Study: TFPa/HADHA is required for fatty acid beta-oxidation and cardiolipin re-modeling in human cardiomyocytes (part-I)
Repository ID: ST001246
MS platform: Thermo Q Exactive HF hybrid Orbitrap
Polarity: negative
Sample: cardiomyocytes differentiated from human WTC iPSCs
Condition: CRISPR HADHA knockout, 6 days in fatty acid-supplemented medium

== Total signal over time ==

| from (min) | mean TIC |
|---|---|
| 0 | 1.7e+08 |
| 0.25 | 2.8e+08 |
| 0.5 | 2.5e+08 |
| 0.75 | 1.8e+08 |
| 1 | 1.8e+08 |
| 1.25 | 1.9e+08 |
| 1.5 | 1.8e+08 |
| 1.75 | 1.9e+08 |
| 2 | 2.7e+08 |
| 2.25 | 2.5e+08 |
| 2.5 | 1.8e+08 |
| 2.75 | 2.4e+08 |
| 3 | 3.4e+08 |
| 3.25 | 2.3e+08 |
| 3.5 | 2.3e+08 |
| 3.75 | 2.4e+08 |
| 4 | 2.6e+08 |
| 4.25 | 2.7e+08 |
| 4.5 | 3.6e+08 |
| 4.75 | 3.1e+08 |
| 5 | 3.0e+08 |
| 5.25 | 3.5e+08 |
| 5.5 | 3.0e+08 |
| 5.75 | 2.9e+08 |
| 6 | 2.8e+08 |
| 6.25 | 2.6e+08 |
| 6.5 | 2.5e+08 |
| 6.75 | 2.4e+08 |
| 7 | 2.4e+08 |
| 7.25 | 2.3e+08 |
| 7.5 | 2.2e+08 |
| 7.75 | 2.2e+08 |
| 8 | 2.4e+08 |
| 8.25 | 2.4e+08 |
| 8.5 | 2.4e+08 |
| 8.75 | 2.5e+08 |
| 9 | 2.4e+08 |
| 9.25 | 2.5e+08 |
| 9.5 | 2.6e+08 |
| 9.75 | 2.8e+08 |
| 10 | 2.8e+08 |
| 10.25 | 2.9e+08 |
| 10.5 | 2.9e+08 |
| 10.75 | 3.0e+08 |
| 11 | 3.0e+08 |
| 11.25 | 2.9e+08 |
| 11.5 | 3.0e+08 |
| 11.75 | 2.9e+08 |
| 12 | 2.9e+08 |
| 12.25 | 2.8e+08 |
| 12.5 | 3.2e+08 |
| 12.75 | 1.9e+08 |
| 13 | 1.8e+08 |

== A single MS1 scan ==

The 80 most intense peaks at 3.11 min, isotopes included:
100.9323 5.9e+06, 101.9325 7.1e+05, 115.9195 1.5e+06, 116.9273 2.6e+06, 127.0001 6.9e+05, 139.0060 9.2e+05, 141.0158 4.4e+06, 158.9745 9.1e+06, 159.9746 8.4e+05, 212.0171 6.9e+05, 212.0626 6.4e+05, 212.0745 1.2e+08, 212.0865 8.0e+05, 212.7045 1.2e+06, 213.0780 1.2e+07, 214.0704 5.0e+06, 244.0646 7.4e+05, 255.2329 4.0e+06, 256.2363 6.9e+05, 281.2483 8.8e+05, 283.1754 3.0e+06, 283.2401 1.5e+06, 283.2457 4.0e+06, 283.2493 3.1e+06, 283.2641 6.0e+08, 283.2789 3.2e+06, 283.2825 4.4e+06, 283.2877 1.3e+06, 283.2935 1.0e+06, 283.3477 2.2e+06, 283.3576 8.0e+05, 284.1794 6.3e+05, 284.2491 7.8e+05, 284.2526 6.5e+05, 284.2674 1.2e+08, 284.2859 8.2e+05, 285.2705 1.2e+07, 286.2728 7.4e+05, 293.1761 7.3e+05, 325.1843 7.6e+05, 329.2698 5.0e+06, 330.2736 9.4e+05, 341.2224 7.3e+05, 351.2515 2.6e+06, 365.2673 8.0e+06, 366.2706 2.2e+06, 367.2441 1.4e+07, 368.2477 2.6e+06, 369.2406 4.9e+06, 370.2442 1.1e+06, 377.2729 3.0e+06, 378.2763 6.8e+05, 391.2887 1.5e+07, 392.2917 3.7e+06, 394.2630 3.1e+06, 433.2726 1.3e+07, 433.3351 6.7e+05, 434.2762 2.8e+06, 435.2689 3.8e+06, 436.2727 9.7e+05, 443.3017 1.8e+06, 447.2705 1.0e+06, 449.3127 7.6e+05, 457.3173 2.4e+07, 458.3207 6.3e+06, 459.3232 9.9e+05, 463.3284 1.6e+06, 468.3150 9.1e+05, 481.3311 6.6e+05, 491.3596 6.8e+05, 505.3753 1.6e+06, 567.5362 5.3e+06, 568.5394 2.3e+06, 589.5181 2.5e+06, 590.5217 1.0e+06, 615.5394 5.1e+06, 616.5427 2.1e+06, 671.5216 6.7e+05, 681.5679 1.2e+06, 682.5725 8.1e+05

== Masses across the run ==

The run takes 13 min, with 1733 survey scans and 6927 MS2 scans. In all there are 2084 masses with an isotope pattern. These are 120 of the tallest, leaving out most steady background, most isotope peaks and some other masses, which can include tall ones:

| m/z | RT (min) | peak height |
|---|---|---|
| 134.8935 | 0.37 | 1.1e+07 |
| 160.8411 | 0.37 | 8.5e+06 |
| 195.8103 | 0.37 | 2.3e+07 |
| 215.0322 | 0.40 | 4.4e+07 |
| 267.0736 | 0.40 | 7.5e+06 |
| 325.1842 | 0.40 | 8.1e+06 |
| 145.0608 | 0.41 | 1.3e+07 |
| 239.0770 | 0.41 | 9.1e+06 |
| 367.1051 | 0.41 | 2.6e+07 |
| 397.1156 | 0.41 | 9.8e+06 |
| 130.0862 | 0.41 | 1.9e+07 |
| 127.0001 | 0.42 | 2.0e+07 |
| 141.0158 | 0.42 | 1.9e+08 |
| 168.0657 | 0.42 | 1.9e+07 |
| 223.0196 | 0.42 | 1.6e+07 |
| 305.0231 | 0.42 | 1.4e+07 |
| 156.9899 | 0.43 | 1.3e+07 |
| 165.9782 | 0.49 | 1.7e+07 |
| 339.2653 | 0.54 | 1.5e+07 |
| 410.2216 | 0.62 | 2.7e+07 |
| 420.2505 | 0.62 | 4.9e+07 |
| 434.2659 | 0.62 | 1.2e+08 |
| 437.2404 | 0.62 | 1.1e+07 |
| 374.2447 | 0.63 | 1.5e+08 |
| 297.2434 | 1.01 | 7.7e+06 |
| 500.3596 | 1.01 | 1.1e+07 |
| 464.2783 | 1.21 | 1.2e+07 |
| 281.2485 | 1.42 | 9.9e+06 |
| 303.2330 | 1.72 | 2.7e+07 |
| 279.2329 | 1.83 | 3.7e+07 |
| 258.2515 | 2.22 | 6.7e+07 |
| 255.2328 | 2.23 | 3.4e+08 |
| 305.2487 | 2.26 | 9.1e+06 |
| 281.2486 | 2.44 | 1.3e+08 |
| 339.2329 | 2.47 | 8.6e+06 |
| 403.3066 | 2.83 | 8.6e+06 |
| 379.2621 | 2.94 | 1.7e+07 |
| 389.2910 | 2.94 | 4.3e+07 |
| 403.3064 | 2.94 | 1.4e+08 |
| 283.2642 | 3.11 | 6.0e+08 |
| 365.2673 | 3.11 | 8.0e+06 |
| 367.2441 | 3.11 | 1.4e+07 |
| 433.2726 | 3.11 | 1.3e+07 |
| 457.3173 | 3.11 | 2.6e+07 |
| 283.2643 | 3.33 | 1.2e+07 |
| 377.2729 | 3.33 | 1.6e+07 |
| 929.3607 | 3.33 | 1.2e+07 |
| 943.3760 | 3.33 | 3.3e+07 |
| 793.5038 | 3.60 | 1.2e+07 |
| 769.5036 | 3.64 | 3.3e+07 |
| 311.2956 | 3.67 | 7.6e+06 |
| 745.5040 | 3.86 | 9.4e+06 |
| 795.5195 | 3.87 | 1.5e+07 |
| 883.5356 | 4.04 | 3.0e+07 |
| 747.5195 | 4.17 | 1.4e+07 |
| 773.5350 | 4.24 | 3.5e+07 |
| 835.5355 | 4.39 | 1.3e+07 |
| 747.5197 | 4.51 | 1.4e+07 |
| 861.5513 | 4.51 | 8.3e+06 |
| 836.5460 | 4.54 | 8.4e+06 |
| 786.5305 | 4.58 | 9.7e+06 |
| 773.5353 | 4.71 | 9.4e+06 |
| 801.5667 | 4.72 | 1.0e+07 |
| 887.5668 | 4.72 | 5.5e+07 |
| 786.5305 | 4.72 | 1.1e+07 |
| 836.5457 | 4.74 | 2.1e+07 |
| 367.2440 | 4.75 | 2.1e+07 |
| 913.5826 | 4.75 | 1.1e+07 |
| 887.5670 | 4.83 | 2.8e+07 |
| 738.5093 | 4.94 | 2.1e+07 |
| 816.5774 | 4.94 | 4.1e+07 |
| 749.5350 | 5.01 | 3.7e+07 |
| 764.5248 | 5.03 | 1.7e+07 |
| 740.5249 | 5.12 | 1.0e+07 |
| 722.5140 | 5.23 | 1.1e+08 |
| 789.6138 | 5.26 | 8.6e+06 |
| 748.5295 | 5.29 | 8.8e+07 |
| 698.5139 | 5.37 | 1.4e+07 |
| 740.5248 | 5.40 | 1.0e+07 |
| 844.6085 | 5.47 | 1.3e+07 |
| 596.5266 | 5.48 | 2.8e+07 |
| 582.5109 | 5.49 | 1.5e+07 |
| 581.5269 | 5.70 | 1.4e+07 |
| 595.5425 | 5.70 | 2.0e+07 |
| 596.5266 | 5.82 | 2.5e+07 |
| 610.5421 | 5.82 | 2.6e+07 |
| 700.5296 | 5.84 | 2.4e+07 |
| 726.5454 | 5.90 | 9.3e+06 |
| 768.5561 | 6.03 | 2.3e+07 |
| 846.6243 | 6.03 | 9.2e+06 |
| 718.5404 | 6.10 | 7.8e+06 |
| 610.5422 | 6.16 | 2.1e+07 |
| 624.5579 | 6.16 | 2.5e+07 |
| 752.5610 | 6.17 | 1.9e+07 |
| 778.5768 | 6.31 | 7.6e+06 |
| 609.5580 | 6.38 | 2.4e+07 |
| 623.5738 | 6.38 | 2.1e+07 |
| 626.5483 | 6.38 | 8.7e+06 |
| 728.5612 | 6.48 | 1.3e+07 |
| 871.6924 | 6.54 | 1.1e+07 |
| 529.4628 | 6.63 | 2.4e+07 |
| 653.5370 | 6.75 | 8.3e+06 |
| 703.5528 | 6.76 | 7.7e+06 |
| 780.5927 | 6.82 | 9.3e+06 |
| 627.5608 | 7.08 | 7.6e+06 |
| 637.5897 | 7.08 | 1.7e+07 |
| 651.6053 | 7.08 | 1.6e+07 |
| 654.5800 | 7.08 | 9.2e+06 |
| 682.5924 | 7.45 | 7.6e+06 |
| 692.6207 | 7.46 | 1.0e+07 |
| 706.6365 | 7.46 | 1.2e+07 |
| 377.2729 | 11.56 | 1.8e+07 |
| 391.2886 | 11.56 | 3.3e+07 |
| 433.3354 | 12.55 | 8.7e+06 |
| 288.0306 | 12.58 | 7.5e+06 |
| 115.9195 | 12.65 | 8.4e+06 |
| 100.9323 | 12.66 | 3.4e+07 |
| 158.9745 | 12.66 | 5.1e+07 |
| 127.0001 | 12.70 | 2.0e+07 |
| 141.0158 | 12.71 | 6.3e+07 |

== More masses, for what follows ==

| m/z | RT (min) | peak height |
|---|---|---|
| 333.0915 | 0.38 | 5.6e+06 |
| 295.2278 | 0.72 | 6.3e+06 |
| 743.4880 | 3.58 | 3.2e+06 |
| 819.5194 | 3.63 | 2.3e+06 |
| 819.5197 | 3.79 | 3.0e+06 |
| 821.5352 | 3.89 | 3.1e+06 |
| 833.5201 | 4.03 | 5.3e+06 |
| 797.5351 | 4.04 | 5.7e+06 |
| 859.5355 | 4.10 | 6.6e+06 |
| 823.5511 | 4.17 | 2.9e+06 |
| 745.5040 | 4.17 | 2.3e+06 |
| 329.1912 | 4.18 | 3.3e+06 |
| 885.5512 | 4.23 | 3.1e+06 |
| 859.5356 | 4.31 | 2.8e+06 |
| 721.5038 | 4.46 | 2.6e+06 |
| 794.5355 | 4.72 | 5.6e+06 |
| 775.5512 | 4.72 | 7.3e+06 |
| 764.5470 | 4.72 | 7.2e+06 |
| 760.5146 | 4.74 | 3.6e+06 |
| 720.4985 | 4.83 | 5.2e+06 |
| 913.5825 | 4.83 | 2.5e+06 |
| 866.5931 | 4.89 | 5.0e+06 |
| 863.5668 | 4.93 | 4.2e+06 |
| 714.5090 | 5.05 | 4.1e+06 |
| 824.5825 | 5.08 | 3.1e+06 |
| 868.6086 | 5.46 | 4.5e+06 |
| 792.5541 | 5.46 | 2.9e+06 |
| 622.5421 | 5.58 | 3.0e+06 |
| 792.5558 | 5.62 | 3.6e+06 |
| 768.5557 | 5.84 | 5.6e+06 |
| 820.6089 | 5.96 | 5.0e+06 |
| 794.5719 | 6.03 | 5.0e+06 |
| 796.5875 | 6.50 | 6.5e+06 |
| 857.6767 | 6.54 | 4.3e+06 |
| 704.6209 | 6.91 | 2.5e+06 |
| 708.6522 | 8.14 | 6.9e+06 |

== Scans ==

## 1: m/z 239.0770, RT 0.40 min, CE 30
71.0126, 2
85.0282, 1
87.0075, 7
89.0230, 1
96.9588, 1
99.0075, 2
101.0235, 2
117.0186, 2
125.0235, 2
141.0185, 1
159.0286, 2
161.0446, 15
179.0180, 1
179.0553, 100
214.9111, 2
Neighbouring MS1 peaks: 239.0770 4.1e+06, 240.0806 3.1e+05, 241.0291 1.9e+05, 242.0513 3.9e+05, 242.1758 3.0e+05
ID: [M+CH3COO]- of C6H12O6; probably myo-Inositol, OC1C(O)C(O)C(O)C(O)C1O or a near isomer. Class: Organooxygen compounds.
Fragment ions:
m/z 179.0553 C6H11O6-
m/z 161.0446 C6H9O5-

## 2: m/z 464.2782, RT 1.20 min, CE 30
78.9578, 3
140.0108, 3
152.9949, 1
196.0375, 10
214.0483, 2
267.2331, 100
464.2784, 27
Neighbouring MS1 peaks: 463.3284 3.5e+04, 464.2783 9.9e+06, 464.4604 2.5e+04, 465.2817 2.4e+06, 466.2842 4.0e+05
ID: Fragments are those of a lysophosphatidylethanolamine. Mass fits LPE 17:1, C22H44NO7P, as [M-H]-.
Fragment ions:
m/z 464.2784 precursor
m/z 267.2331 C17H31O2-
m/z 196.0375 C5H11NO5P-

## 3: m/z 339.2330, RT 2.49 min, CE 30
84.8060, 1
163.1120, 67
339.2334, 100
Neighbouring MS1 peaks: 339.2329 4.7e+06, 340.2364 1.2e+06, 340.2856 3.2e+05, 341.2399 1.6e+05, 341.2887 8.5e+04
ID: [M-H]- of C23H32O2; a weak lead is 2,2`-Methylenebis(6-tert-butyl-p-cresol), Cc1cc(Cc2cc(C)cc(C(C)(C)C)c2O)c(O)c(C(C)(C)C)c1 or something close to it. Class: Benzene and substituted derivatives. A better scan would help confirm this.
Fragment ions:
m/z 339.2334 precursor
m/z 163.1120 C11H15O-
Possible structures for C23H32O2 [M-H]- (probability):
2,2`-Methylenebis(6-tert-butyl-p-cresol), Cc1cc(Cc2cc(C)cc(C(C)(C)C)c2O)c(O)c(C(C)(C)C)c1, p=0.37
other, p=0.63

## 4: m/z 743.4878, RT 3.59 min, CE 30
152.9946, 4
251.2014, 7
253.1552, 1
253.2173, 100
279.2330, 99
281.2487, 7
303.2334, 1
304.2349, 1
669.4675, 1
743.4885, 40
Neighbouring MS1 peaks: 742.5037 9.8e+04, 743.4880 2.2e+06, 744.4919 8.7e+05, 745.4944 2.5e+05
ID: [M-H]- of PG 16:1_18:2, C40H73O10P (rule-based lipid annotation).
Fragment ions:
m/z 743.4885 precursor
m/z 281.2487 C18H33O2-
m/z 279.2330 C18H31O2-
m/z 253.2173 C16H29O2-
m/z 251.2014 C16H27O2-

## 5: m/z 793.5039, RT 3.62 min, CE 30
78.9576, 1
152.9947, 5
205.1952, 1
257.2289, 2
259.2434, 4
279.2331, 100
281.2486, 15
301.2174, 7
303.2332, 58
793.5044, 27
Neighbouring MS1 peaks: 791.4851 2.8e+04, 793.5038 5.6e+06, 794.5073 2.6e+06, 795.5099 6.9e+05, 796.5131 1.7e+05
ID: The fragments point to phosphatidylglycerol (or its isomer BMP): PG 18:2_20:4, C44H75O10P, [M-H]-.
Fragment ions:
m/z 793.5044 precursor
m/z 303.2332 C20H31O2-
m/z 301.2174 C20H29O2-
m/z 281.2486 C18H33O2-
m/z 279.2331 C18H31O2-
m/z 259.2434 C19H31-

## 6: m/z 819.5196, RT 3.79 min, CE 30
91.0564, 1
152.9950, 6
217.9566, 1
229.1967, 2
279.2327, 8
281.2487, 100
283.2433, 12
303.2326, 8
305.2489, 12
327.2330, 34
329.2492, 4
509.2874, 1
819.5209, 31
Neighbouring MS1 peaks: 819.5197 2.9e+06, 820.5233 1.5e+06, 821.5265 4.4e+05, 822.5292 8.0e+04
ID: Lipid: PG 18:1_22:6 (C46H77O10P, [M-H]-).
Fragment ions:
m/z 819.5209 precursor
m/z 327.2330 C22H31O2-
m/z 305.2489 C20H33O2-
m/z 303.2326 C20H31O2-
m/z 283.2433 C21H31-
m/z 281.2487 C18H33O2-
m/z 279.2327 C18H31O2-
m/z 152.9950 C3H6O5P-

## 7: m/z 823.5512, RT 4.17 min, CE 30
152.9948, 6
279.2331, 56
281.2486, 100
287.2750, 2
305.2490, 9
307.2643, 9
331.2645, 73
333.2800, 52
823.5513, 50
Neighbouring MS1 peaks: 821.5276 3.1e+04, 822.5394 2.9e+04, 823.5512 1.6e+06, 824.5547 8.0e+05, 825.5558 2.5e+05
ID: [M-H]- of PG 40:5, C46H81O10P (rule-based lipid annotation).
Fragment ions:
m/z 823.5513 precursor
m/z 333.2800 C22H37O2-
m/z 331.2645 C22H35O2-
m/z 307.2643 C20H35O2-
m/z 305.2490 C20H33O2-
m/z 281.2486 C18H33O2-
m/z 279.2331 C18H31O2-
m/z 152.9948 C3H6O5P-

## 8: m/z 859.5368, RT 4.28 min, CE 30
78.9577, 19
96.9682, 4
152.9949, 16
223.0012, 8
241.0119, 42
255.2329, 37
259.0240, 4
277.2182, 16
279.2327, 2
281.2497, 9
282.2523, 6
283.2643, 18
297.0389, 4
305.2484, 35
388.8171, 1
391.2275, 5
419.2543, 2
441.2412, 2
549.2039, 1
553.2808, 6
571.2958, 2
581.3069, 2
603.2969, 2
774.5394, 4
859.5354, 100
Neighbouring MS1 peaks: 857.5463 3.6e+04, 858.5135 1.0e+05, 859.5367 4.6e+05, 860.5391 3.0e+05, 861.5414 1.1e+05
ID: [M-H]- of PI 36:3, C45H81O13P (rule-based lipid annotation).
Fragment ions:
m/z 859.5354 precursor
m/z 441.2412 C23H38O6P-
m/z 391.2275 C26H31O3-
m/z 305.2484 C20H33O2-
m/z 297.0389 C9H14O9P-
m/z 283.2643 C18H35O2-
m/z 279.2327 C18H31O2-
m/z 277.2182 C18H29O2-
m/z 259.0240 C13H7O6-
m/z 255.2329 C16H31O2-
m/z 241.0119 C6H10O8P-
m/z 223.0012 C6H8O7P-
m/z 152.9949 C3H6O5P-

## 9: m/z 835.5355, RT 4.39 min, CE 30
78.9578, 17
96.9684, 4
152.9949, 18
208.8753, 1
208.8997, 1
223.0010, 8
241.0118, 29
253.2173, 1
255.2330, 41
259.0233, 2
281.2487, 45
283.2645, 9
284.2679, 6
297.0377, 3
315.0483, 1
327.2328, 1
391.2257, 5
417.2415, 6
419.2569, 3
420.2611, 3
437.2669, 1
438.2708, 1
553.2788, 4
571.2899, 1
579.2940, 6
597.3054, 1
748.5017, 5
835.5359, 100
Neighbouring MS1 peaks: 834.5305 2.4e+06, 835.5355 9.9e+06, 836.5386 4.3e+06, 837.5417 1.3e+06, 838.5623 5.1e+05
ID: PI 16:0_18:1, C43H81O13P, [M-H]-; phosphatidylinositol by its class-specific fragments. Double-bond positions are not determined.
Fragment ions:
m/z 835.5359 precursor
m/z 579.2940 C27H48O11P-
m/z 553.2788 C25H46O11P-
m/z 419.2569 C21H40O6P-
m/z 417.2415 C21H38O6P-
m/z 391.2257 C19H36O6P-
m/z 297.0377 C9H14O9P-
m/z 283.2645 C18H35O2-
m/z 281.2487 C18H33O2-
m/z 259.0233 C6H12O9P-
m/z 255.2330 C16H31O2-
m/z 241.0118 C6H10O8P-
m/z 223.0010 C6H8O7P-
m/z 152.9949 C3H6O5P-

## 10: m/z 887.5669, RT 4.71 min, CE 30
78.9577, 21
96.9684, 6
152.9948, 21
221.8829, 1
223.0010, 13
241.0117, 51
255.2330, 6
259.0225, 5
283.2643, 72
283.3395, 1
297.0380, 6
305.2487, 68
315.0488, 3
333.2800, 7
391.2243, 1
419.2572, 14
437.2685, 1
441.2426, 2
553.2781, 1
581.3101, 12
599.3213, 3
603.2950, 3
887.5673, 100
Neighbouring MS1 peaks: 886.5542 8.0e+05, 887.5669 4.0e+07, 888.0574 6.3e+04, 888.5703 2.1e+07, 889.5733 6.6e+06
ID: [M-H]- of PI 18:0_20:3, C47H85O13P (rule-based lipid annotation). Chain lengths come from the fragments; sn-positions and double-bond positions are open.
Fragment ions:
m/z 887.5673 precursor
m/z 599.3213 C27H52O12P-
m/z 581.3101 C27H50O11P-
m/z 419.2572 C21H40O6P-
m/z 333.2800 C22H37O2-
m/z 305.2487 C20H33O2-
m/z 297.0380 C9H14O9P-
m/z 283.2643 C18H35O2-
m/z 259.0225 C6H12O9P-
m/z 255.2330 C16H31O2-
m/z 241.0117 C6H10O8P-
m/z 223.0010 C6H8O7P-
m/z 152.9948 C3H6O5P-

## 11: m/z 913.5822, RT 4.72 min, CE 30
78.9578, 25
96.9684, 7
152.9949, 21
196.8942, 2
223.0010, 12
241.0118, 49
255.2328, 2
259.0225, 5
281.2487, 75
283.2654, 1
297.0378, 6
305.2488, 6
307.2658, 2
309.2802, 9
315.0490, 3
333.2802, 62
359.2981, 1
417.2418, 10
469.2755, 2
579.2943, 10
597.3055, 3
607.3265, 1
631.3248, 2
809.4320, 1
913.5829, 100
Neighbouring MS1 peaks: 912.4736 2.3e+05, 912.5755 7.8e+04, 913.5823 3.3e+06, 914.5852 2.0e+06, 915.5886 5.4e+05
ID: The fragments point to phosphatidylinositol: PI 18:1_22:3, C49H87O13P, [M-H]-.
Fragment ions:
m/z 913.5829 precursor
m/z 597.3055 C27H50O12P-
m/z 579.2943 C27H48O11P-
m/z 417.2418 C21H38O6P-
m/z 333.2802 C22H37O2-
m/z 309.2802 C20H37O2-
m/z 305.2488 C20H33O2-
m/z 297.0378 C9H14O9P-
m/z 281.2487 C18H33O2-
m/z 259.0225 C6H12O9P-
m/z 241.0118 C6H10O8P-
m/z 223.0010 C6H8O7P-
m/z 152.9949 C3H6O5P-

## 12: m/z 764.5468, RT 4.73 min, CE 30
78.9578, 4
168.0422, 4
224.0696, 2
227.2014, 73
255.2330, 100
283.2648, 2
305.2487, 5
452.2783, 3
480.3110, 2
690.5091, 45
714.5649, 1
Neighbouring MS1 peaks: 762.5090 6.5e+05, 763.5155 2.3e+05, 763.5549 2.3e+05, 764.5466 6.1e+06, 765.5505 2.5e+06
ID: The fragments point to phosphatidylcholine: PC 14:0_16:0, C38H76NO8P, [M+CH3COO]-.
Fragment ions:
m/z 690.5091 C37H73NO8P-
m/z 305.2487 C20H33O2-
m/z 255.2330 C16H31O2-
m/z 227.2014 C14H27O2-
m/z 168.0422 C4H11NO4P-

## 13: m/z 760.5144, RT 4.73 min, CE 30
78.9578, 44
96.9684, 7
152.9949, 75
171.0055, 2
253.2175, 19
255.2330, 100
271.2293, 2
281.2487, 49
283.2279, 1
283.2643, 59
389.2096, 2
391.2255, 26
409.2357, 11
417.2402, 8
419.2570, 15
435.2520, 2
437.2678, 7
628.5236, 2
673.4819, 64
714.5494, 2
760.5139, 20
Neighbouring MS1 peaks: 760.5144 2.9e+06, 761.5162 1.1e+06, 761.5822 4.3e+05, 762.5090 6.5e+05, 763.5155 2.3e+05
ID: PS 34:1, C40H76NO10P, [M-H]-; phosphatidylserine by its class-specific fragments.
Fragment ions:
m/z 760.5139 precursor
m/z 673.4819 C37H70O8P-
m/z 437.2678 C21H42O7P-
m/z 419.2570 C21H40O6P-
m/z 417.2402 C21H38O6P-
m/z 409.2357 C19H38O7P-
m/z 391.2255 C19H36O6P-
m/z 283.2643 C18H35O2-
m/z 281.2487 C18H33O2-
m/z 255.2330 C16H31O2-
m/z 253.2175 C16H29O2-
m/z 152.9949 C3H6O5P-

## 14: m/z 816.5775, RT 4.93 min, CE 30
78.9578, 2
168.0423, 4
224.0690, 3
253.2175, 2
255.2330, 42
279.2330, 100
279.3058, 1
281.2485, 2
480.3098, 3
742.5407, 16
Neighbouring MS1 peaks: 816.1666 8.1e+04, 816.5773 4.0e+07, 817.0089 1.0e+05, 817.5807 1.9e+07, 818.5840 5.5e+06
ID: [M+CH3COO]- of PC 16:0_18:2, C42H80NO8P (rule-based lipid annotation). Double-bond positions are not determined.
Fragment ions:
m/z 742.5407 C41H77NO8P-
m/z 279.2330 C18H31O2-
m/z 255.2330 C16H31O2-

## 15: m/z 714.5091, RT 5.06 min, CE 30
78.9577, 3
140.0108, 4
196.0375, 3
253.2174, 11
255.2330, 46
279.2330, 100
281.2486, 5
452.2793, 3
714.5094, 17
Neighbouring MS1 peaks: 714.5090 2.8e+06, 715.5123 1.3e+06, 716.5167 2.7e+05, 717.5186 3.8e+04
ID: PE 16:0_18:2, C39H74NO8P, [M-H]-; phosphatidylethanolamine by its class-specific fragments.
Fragment ions:
m/z 714.5094 precursor
m/z 281.2486 C18H33O2-
m/z 279.2330 C18H31O2-
m/z 255.2330 C16H31O2-
m/z 253.2174 C16H29O2-

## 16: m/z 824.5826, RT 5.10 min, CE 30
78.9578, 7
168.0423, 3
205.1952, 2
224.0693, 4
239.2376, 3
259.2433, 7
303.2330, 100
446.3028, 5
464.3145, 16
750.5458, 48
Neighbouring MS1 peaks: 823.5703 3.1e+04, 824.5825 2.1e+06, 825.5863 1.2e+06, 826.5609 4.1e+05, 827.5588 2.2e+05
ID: Tentatively the lipid PC O-36:5 (C44H80NO7P, [M+CH3COO]-).
Fragment ions:
m/z 750.5458 C43H77NO7P-
m/z 464.3145 C23H47NO6P-
m/z 446.3028 C23H45NO5P-
m/z 303.2330 C20H31O2-
m/z 259.2433 C19H31-

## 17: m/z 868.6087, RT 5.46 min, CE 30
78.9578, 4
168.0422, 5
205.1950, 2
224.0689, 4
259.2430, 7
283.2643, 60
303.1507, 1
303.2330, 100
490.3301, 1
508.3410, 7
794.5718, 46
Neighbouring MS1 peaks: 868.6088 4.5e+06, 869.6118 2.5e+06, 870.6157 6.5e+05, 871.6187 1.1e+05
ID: phosphatidylcholine; PC 18:0_20:4; C46H84NO8P; [M+CH3COO]-.
Fragment ions:
m/z 794.5718 C45H81NO8P-
m/z 508.3410 C25H51NO7P-
m/z 303.2330 C20H31O2-
m/z 283.2643 C18H35O2-
m/z 259.2430 C19H31-
m/z 224.0689 C7H15NO5P-
m/z 168.0422 C4H11NO4P-

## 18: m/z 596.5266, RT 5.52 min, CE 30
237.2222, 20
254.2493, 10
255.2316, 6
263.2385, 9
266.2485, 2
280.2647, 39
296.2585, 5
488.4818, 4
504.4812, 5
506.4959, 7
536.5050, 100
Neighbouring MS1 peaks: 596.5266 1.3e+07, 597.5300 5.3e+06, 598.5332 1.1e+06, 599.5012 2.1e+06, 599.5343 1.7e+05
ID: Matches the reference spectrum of Cer 34:1;O2: C34H67NO3, ion [M+CH3COO]-. Compound class: ceramide.
Fragment ions:
m/z 536.5050 C34H66NO3-
m/z 296.2585 C18H34NO2-
m/z 280.2647 C18H34NO-
m/z 266.2485 C17H32NO-
m/z 263.2385 C18H31O-
m/z 254.2493 C16H32NO-
m/z 237.2222 C16H29O-

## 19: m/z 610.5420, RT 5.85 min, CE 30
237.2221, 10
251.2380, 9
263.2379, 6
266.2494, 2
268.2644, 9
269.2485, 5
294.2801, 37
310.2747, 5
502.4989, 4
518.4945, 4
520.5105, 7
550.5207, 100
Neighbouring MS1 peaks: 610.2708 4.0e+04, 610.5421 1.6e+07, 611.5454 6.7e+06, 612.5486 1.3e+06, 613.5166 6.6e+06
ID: [M+CH3COO]- of Cer 35:1;O2, C35H69NO3; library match, given at the level the spectrum supports. Compound class: ceramide.
Fragment ions:
m/z 550.5207 C35H68NO3-
m/z 520.5105 C34H66NO2-
m/z 518.4945 C34H64NO2-
m/z 502.4989 C34H64NO-
m/z 310.2747 C19H36NO2-
m/z 294.2801 C19H36NO-
m/z 269.2485 C17H33O2-
m/z 268.2644 C17H34NO-
m/z 263.2379 C18H31O-
m/z 251.2380 C17H31O-
m/z 237.2221 C16H29O-

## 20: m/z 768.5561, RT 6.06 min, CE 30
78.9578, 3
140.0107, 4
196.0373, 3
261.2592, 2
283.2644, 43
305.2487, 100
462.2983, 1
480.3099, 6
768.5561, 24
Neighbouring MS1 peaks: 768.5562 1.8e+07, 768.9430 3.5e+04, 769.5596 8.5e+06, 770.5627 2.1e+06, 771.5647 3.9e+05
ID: The fragments point to phosphatidylethanolamine: PE 18:0_20:3, C43H80NO8P, [M-H]-. Chain lengths come from the fragments; sn-positions and double-bond positions are open.
Fragment ions:
m/z 768.5561 precursor
m/z 480.3099 C23H47NO7P-
m/z 305.2487 C20H33O2-
m/z 283.2644 C18H35O2-

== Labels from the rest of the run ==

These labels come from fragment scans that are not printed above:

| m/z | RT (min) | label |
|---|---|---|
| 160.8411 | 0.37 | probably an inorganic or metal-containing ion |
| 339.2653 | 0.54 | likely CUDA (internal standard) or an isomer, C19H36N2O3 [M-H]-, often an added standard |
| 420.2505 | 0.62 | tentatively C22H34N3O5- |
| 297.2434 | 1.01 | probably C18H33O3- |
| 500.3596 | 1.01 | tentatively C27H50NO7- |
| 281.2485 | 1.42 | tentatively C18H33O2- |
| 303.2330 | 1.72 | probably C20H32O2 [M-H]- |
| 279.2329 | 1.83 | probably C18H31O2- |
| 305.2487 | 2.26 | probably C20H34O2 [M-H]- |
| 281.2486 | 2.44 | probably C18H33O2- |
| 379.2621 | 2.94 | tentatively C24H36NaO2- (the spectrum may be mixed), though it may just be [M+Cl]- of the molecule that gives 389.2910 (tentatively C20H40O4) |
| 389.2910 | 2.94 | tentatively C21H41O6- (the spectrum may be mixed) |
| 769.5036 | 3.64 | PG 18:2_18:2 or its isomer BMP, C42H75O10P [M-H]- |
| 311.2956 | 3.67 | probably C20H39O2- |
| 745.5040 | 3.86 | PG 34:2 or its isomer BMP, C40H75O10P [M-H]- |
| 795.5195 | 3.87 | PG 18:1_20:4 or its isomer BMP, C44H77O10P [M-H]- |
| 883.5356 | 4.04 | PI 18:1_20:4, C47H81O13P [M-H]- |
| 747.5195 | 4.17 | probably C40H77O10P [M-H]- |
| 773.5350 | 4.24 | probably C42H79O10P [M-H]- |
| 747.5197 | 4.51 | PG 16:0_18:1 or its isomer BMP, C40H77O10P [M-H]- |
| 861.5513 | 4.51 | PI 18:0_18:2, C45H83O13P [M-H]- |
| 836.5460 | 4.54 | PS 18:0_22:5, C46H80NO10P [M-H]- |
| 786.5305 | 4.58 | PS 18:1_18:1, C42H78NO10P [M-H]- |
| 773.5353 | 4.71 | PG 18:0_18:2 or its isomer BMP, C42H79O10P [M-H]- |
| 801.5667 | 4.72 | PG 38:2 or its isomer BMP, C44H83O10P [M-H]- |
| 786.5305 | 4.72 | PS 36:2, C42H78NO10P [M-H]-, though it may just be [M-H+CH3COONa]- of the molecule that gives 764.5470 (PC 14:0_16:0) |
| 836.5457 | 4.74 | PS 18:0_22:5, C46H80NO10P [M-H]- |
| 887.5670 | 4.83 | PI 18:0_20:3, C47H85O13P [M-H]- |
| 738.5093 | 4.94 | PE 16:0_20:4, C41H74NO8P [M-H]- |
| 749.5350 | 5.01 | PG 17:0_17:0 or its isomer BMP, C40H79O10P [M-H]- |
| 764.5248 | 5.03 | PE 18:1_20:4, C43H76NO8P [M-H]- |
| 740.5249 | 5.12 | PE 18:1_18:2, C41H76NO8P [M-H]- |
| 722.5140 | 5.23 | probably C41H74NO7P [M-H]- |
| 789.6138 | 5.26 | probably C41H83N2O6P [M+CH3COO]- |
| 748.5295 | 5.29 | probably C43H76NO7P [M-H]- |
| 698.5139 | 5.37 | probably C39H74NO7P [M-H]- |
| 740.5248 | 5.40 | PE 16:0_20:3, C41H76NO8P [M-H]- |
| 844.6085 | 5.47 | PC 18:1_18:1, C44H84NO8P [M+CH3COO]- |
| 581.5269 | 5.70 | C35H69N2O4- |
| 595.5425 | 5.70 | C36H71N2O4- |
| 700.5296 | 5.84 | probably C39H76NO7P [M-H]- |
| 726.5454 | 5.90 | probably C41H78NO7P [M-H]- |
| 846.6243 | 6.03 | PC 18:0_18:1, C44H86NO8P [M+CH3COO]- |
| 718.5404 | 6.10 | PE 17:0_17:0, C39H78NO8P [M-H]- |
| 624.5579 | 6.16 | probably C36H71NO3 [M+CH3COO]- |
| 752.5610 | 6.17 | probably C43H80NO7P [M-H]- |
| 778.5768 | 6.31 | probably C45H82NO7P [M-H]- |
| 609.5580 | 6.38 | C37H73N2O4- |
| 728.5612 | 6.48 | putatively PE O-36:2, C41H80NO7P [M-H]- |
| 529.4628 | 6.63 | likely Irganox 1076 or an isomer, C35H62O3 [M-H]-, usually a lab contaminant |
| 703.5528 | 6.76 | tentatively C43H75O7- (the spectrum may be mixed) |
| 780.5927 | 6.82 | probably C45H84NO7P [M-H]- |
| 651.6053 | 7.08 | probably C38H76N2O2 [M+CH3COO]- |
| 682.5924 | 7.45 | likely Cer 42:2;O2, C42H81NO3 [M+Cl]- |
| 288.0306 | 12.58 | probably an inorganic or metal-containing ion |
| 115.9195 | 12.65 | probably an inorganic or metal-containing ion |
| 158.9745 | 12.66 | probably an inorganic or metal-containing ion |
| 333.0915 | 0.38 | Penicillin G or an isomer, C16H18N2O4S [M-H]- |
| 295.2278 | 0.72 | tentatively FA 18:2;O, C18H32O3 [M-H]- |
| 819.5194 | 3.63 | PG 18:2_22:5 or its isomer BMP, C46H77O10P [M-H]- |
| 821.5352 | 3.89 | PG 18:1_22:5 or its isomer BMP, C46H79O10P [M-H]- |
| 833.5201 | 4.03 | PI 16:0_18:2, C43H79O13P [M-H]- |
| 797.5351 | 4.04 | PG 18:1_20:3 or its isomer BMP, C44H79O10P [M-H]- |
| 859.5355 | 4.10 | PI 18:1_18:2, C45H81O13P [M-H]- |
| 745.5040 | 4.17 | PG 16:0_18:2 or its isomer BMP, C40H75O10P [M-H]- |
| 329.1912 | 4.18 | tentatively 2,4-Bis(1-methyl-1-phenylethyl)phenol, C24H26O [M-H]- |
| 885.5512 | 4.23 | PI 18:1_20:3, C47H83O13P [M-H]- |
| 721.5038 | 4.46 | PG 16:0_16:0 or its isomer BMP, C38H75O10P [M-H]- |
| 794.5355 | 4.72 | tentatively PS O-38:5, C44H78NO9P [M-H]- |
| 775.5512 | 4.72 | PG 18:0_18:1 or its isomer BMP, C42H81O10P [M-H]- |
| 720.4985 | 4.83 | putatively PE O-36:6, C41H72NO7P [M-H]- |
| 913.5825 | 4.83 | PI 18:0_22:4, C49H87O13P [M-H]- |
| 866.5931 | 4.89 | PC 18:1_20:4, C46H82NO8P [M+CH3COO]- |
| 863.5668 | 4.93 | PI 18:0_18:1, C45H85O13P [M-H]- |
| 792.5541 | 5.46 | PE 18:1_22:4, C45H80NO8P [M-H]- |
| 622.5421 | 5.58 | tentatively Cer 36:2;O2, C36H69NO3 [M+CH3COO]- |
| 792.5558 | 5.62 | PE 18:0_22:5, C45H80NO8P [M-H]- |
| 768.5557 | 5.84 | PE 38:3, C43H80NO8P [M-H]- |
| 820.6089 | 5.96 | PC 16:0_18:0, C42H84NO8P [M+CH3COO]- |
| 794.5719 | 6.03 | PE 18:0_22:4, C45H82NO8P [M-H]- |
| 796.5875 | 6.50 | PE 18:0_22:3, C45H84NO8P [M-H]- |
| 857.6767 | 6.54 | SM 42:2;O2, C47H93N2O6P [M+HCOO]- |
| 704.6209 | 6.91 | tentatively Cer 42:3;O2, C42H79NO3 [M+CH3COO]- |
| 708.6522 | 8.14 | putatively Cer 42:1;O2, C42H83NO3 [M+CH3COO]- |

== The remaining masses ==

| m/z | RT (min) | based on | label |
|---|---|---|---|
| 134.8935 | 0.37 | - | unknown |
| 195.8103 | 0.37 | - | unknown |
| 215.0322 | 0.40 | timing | probably [M+Cl]- of the molecule that gives 239.0770 (likely myo-Inositol or an isomer) |
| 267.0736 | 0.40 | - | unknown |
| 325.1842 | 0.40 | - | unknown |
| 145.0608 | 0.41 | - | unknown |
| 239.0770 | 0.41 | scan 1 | likely myo-Inositol or an isomer, C6H12O6 [M+CH3COO]- |
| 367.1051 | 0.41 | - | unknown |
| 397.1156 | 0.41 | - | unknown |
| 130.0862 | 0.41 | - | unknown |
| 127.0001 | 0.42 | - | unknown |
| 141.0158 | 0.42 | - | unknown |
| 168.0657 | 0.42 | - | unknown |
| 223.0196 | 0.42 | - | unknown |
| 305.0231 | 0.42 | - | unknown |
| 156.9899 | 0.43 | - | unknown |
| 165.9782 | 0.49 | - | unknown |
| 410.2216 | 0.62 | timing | probably [M+Cl]- of the molecule that gives 420.2505 (tentatively C21H33N3O3) |
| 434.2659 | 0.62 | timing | probably [M+CH3COO]- of the molecule that gives 420.2505 (tentatively C21H33N3O3) |
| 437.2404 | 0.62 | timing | probably [M+NO3]- of the molecule that gives 420.2505 (tentatively C21H33N3O3) |
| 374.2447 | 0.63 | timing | probably [M-H]- of the molecule that gives 420.2505 (tentatively C21H33N3O3) |
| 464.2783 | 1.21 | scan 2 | LPE 17:1, C22H44NO7P [M-H]- |
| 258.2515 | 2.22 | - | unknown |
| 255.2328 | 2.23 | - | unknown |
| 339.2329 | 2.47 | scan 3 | tentatively 2,2`-Methylenebis(6-tert-butyl-p-cresol) or an isomer, C23H32O2 [M-H]-, usually a lab contaminant |
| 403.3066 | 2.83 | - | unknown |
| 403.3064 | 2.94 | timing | probably [M+CH3COO]- of the molecule that gives 389.2910 (tentatively C20H40O4) |
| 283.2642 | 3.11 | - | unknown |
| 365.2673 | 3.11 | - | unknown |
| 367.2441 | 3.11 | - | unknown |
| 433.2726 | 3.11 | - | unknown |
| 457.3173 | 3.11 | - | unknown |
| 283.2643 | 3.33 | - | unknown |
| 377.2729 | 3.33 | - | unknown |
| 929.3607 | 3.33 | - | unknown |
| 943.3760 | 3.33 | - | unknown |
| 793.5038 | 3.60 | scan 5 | PG 18:2_20:4 or its isomer BMP, C44H75O10P [M-H]- |
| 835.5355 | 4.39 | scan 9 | PI 16:0_18:1, C43H81O13P [M-H]- |
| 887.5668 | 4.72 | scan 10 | PI 18:0_20:3, C47H85O13P [M-H]- |
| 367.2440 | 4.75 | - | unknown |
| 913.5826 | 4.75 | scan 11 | PI 18:1_22:3, C49H87O13P [M-H]- |
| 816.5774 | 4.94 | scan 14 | PC 16:0_18:2, C42H80NO8P [M+CH3COO]- |
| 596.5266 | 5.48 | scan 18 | putatively Cer 34:1;O2, C34H67NO3 [M+CH3COO]- |
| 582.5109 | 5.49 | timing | probably [M+HCOO]- of the molecule that gives 596.5266 (putatively Cer 34:1;O2) |
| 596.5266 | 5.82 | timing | probably [M+HCOO]- of the molecule that gives 610.5421 (putatively Cer 35:1;O2) |
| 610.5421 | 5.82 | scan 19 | putatively Cer 35:1;O2, C35H69NO3 [M+CH3COO]- |
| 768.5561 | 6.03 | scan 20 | PE 18:0_20:3, C43H80NO8P [M-H]- |
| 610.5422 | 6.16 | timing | probably [M+HCOO]- of the molecule that gives 624.5579 (C36H71NO3) |
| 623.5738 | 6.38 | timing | probably [M+CH3COO]- of the molecule that gives 609.5580 (C36H72N2O2) |
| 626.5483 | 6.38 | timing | probably [M+NO3]- of the molecule that gives 609.5580 (C36H72N2O2) |
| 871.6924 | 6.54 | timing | probably [M+CH3COO]- of the molecule that gives 857.6767 (SM 42:2;O2) |
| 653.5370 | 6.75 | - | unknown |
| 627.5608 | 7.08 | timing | probably [M+Cl]- of the molecule that gives 651.6053 (C38H76N2O2) |
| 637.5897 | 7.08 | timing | probably [M+HCOO]- of the molecule that gives 651.6053 (C38H76N2O2) |
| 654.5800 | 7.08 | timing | probably [M+NO3]- of the molecule that gives 651.6053 (C38H76N2O2) |
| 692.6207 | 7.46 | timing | probably [M+HCOO]- of the molecule that gives 682.5924 (likely Cer 42:2;O2) |
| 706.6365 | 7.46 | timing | probably [M+CH3COO]- of the molecule that gives 682.5924 (likely Cer 42:2;O2) |
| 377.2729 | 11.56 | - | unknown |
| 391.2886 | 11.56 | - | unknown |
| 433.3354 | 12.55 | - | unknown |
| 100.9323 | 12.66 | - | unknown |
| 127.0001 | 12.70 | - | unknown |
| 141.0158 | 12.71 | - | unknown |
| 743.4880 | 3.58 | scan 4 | PG 16:1_18:2 or its isomer BMP, C40H73O10P [M-H]- |
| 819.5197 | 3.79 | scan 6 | PG 18:1_22:6 or its isomer BMP, C46H77O10P [M-H]- |
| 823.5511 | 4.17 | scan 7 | PG 40:5 or its isomer BMP, C46H81O10P [M-H]- |
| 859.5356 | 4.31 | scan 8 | PI 36:3, C45H81O13P [M-H]- |
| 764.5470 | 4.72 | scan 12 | PC 14:0_16:0, C38H76NO8P [M+CH3COO]- |
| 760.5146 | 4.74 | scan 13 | PS 34:1, C40H76NO10P [M-H]- |
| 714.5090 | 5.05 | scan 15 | PE 16:0_18:2, C39H74NO8P [M-H]- |
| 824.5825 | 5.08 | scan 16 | tentatively PC O-36:5, C44H80NO7P [M+CH3COO]- |
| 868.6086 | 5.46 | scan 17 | PC 18:0_20:4, C46H84NO8P [M+CH3COO]- |

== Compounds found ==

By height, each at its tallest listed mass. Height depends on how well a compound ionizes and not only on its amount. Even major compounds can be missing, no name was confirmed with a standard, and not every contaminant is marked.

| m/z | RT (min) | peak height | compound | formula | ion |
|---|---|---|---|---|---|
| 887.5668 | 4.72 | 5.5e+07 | PI 18:0_20:3 | C47H85O13P | [M-H]- |
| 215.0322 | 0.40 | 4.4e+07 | likely myo-Inositol or an isomer | C6H12O6 | probably [M+Cl]- |
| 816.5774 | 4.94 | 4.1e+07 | PC 16:0_18:2 | C42H80NO8P | [M+CH3COO]- |
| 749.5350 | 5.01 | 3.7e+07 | PG 17:0_17:0 or its isomer BMP | C40H79O10P | [M-H]- |
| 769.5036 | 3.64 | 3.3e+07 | PG 18:2_18:2 or its isomer BMP | C42H75O10P | [M-H]- |
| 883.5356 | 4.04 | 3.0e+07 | PI 18:1_20:4 | C47H81O13P | [M-H]- |
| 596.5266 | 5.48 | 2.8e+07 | putatively Cer 34:1;O2 | C34H67NO3 | [M+CH3COO]- |
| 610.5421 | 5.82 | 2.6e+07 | putatively Cer 35:1;O2 | C35H69NO3 | [M+CH3COO]- |
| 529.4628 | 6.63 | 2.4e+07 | likely Irganox 1076 or an isomer, usually a lab contaminant | C35H62O3 | [M-H]- |
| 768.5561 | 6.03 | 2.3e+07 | PE 18:0_20:3 | C43H80NO8P | [M-H]- |
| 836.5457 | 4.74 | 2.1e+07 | PS 18:0_22:5 | C46H80NO10P | [M-H]- |
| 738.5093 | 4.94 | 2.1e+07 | PE 16:0_20:4 | C41H74NO8P | [M-H]- |
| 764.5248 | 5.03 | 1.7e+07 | PE 18:1_20:4 | C43H76NO8P | [M-H]- |
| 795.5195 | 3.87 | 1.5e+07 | PG 18:1_20:4 or its isomer BMP | C44H77O10P | [M-H]- |
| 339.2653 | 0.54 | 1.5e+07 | likely CUDA (internal standard) or an isomer, often an added standard | C19H36N2O3 | [M-H]- |
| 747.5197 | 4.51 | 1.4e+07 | PG 16:0_18:1 or its isomer BMP | C40H77O10P | [M-H]- |
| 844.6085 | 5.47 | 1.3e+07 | PC 18:1_18:1 | C44H84NO8P | [M+CH3COO]- |
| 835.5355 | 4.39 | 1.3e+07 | PI 16:0_18:1 | C43H81O13P | [M-H]- |
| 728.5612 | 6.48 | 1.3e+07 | putatively PE O-36:2 | C41H80NO7P | [M-H]- |
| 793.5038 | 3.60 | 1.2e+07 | PG 18:2_20:4 or its isomer BMP | C44H75O10P | [M-H]- |
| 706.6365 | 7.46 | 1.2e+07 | likely Cer 42:2;O2 | C42H81NO3 | probably [M+CH3COO]- |
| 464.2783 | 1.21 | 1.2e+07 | LPE 17:1 | C22H44NO7P | [M-H]- |
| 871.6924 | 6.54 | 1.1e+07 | SM 42:2;O2 | C47H93N2O6P | probably [M+CH3COO]- |
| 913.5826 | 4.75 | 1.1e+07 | PI 18:1_22:3 | C49H87O13P | [M-H]- |
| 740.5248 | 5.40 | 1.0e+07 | PE 16:0_20:3 | C41H76NO8P | [M-H]- |
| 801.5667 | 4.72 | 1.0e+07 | PG 38:2 or its isomer BMP | C44H83O10P | [M-H]- |
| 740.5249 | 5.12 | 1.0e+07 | PE 18:1_18:2 | C41H76NO8P | [M-H]- |
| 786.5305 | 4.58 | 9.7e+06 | PS 18:1_18:1 | C42H78NO10P | [M-H]- |
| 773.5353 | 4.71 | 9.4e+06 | PG 18:0_18:2 or its isomer BMP | C42H79O10P | [M-H]- |
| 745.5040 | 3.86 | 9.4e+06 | PG 34:2 or its isomer BMP | C40H75O10P | [M-H]- |
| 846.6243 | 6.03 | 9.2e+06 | PC 18:0_18:1 | C44H86NO8P | [M+CH3COO]- |
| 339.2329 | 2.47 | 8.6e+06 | tentatively 2,2`-Methylenebis(6-tert-butyl-p-cresol) or an isomer, usually a lab contaminant | C23H32O2 | [M-H]- |
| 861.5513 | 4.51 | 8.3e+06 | PI 18:0_18:2 | C45H83O13P | [M-H]- |
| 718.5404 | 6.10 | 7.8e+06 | PE 17:0_17:0 | C39H78NO8P | [M-H]- |
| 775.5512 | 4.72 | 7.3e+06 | PG 18:0_18:1 or its isomer BMP | C42H81O10P | [M-H]- |
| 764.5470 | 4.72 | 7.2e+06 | PC 14:0_16:0 | C38H76NO8P | [M+CH3COO]- |
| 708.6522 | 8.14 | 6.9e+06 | putatively Cer 42:1;O2 | C42H83NO3 | [M+CH3COO]- |
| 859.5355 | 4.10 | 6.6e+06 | PI 18:1_18:2 | C45H81O13P | [M-H]- |
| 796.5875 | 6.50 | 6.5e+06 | PE 18:0_22:3 | C45H84NO8P | [M-H]- |
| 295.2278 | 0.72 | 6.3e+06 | tentatively FA 18:2;O | C18H32O3 | [M-H]- |
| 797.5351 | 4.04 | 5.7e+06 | PG 18:1_20:3 or its isomer BMP | C44H79O10P | [M-H]- |
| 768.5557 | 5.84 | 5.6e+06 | PE 38:3 | C43H80NO8P | [M-H]- |
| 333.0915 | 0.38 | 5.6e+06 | Penicillin G or an isomer | C16H18N2O4S | [M-H]- |
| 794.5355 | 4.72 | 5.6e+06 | tentatively PS O-38:5 | C44H78NO9P | [M-H]- |
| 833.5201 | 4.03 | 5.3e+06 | PI 16:0_18:2 | C43H79O13P | [M-H]- |
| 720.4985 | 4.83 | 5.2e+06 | putatively PE O-36:6 | C41H72NO7P | [M-H]- |
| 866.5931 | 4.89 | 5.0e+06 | PC 18:1_20:4 | C46H82NO8P | [M+CH3COO]- |
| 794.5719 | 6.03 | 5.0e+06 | PE 18:0_22:4 | C45H82NO8P | [M-H]- |
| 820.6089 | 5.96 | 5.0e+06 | PC 16:0_18:0 | C42H84NO8P | [M+CH3COO]- |
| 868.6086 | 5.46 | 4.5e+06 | PC 18:0_20:4 | C46H84NO8P | [M+CH3COO]- |
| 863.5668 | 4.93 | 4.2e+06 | PI 18:0_18:1 | C45H85O13P | [M-H]- |
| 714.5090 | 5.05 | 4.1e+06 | PE 16:0_18:2 | C39H74NO8P | [M-H]- |
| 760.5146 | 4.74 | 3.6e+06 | PS 34:1 | C40H76NO10P | [M-H]- |
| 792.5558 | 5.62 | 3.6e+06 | PE 18:0_22:5 | C45H80NO8P | [M-H]- |
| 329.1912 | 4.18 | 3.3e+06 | tentatively 2,4-Bis(1-methyl-1-phenylethyl)phenol | C24H26O | [M-H]- |
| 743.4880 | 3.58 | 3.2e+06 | PG 16:1_18:2 or its isomer BMP | C40H73O10P | [M-H]- |
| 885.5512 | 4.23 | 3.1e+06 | PI 18:1_20:3 | C47H83O13P | [M-H]- |
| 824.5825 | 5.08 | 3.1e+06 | tentatively PC O-36:5 | C44H80NO7P | [M+CH3COO]- |
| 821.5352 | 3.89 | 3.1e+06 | PG 18:1_22:5 or its isomer BMP | C46H79O10P | [M-H]- |
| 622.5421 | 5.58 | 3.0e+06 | tentatively Cer 36:2;O2 | C36H69NO3 | [M+CH3COO]- |
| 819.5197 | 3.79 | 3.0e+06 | PG 18:1_22:6 or its isomer BMP | C46H77O10P | [M-H]- |
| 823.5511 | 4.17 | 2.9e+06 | PG 40:5 or its isomer BMP | C46H81O10P | [M-H]- |
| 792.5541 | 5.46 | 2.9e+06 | PE 18:1_22:4 | C45H80NO8P | [M-H]- |
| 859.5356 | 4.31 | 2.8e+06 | PI 36:3 | C45H81O13P | [M-H]- |
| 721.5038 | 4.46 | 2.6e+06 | PG 16:0_16:0 or its isomer BMP | C38H75O10P | [M-H]- |
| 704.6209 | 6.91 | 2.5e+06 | tentatively Cer 42:3;O2 | C42H79NO3 | [M+CH3COO]- |
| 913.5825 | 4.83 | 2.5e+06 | PI 18:0_22:4 | C49H87O13P | [M-H]- |
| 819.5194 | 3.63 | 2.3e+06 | PG 18:2_22:5 or its isomer BMP | C46H77O10P | [M-H]- |
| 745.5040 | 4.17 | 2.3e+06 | PG 16:0_18:2 or its isomer BMP | C40H75O10P | [M-H]- |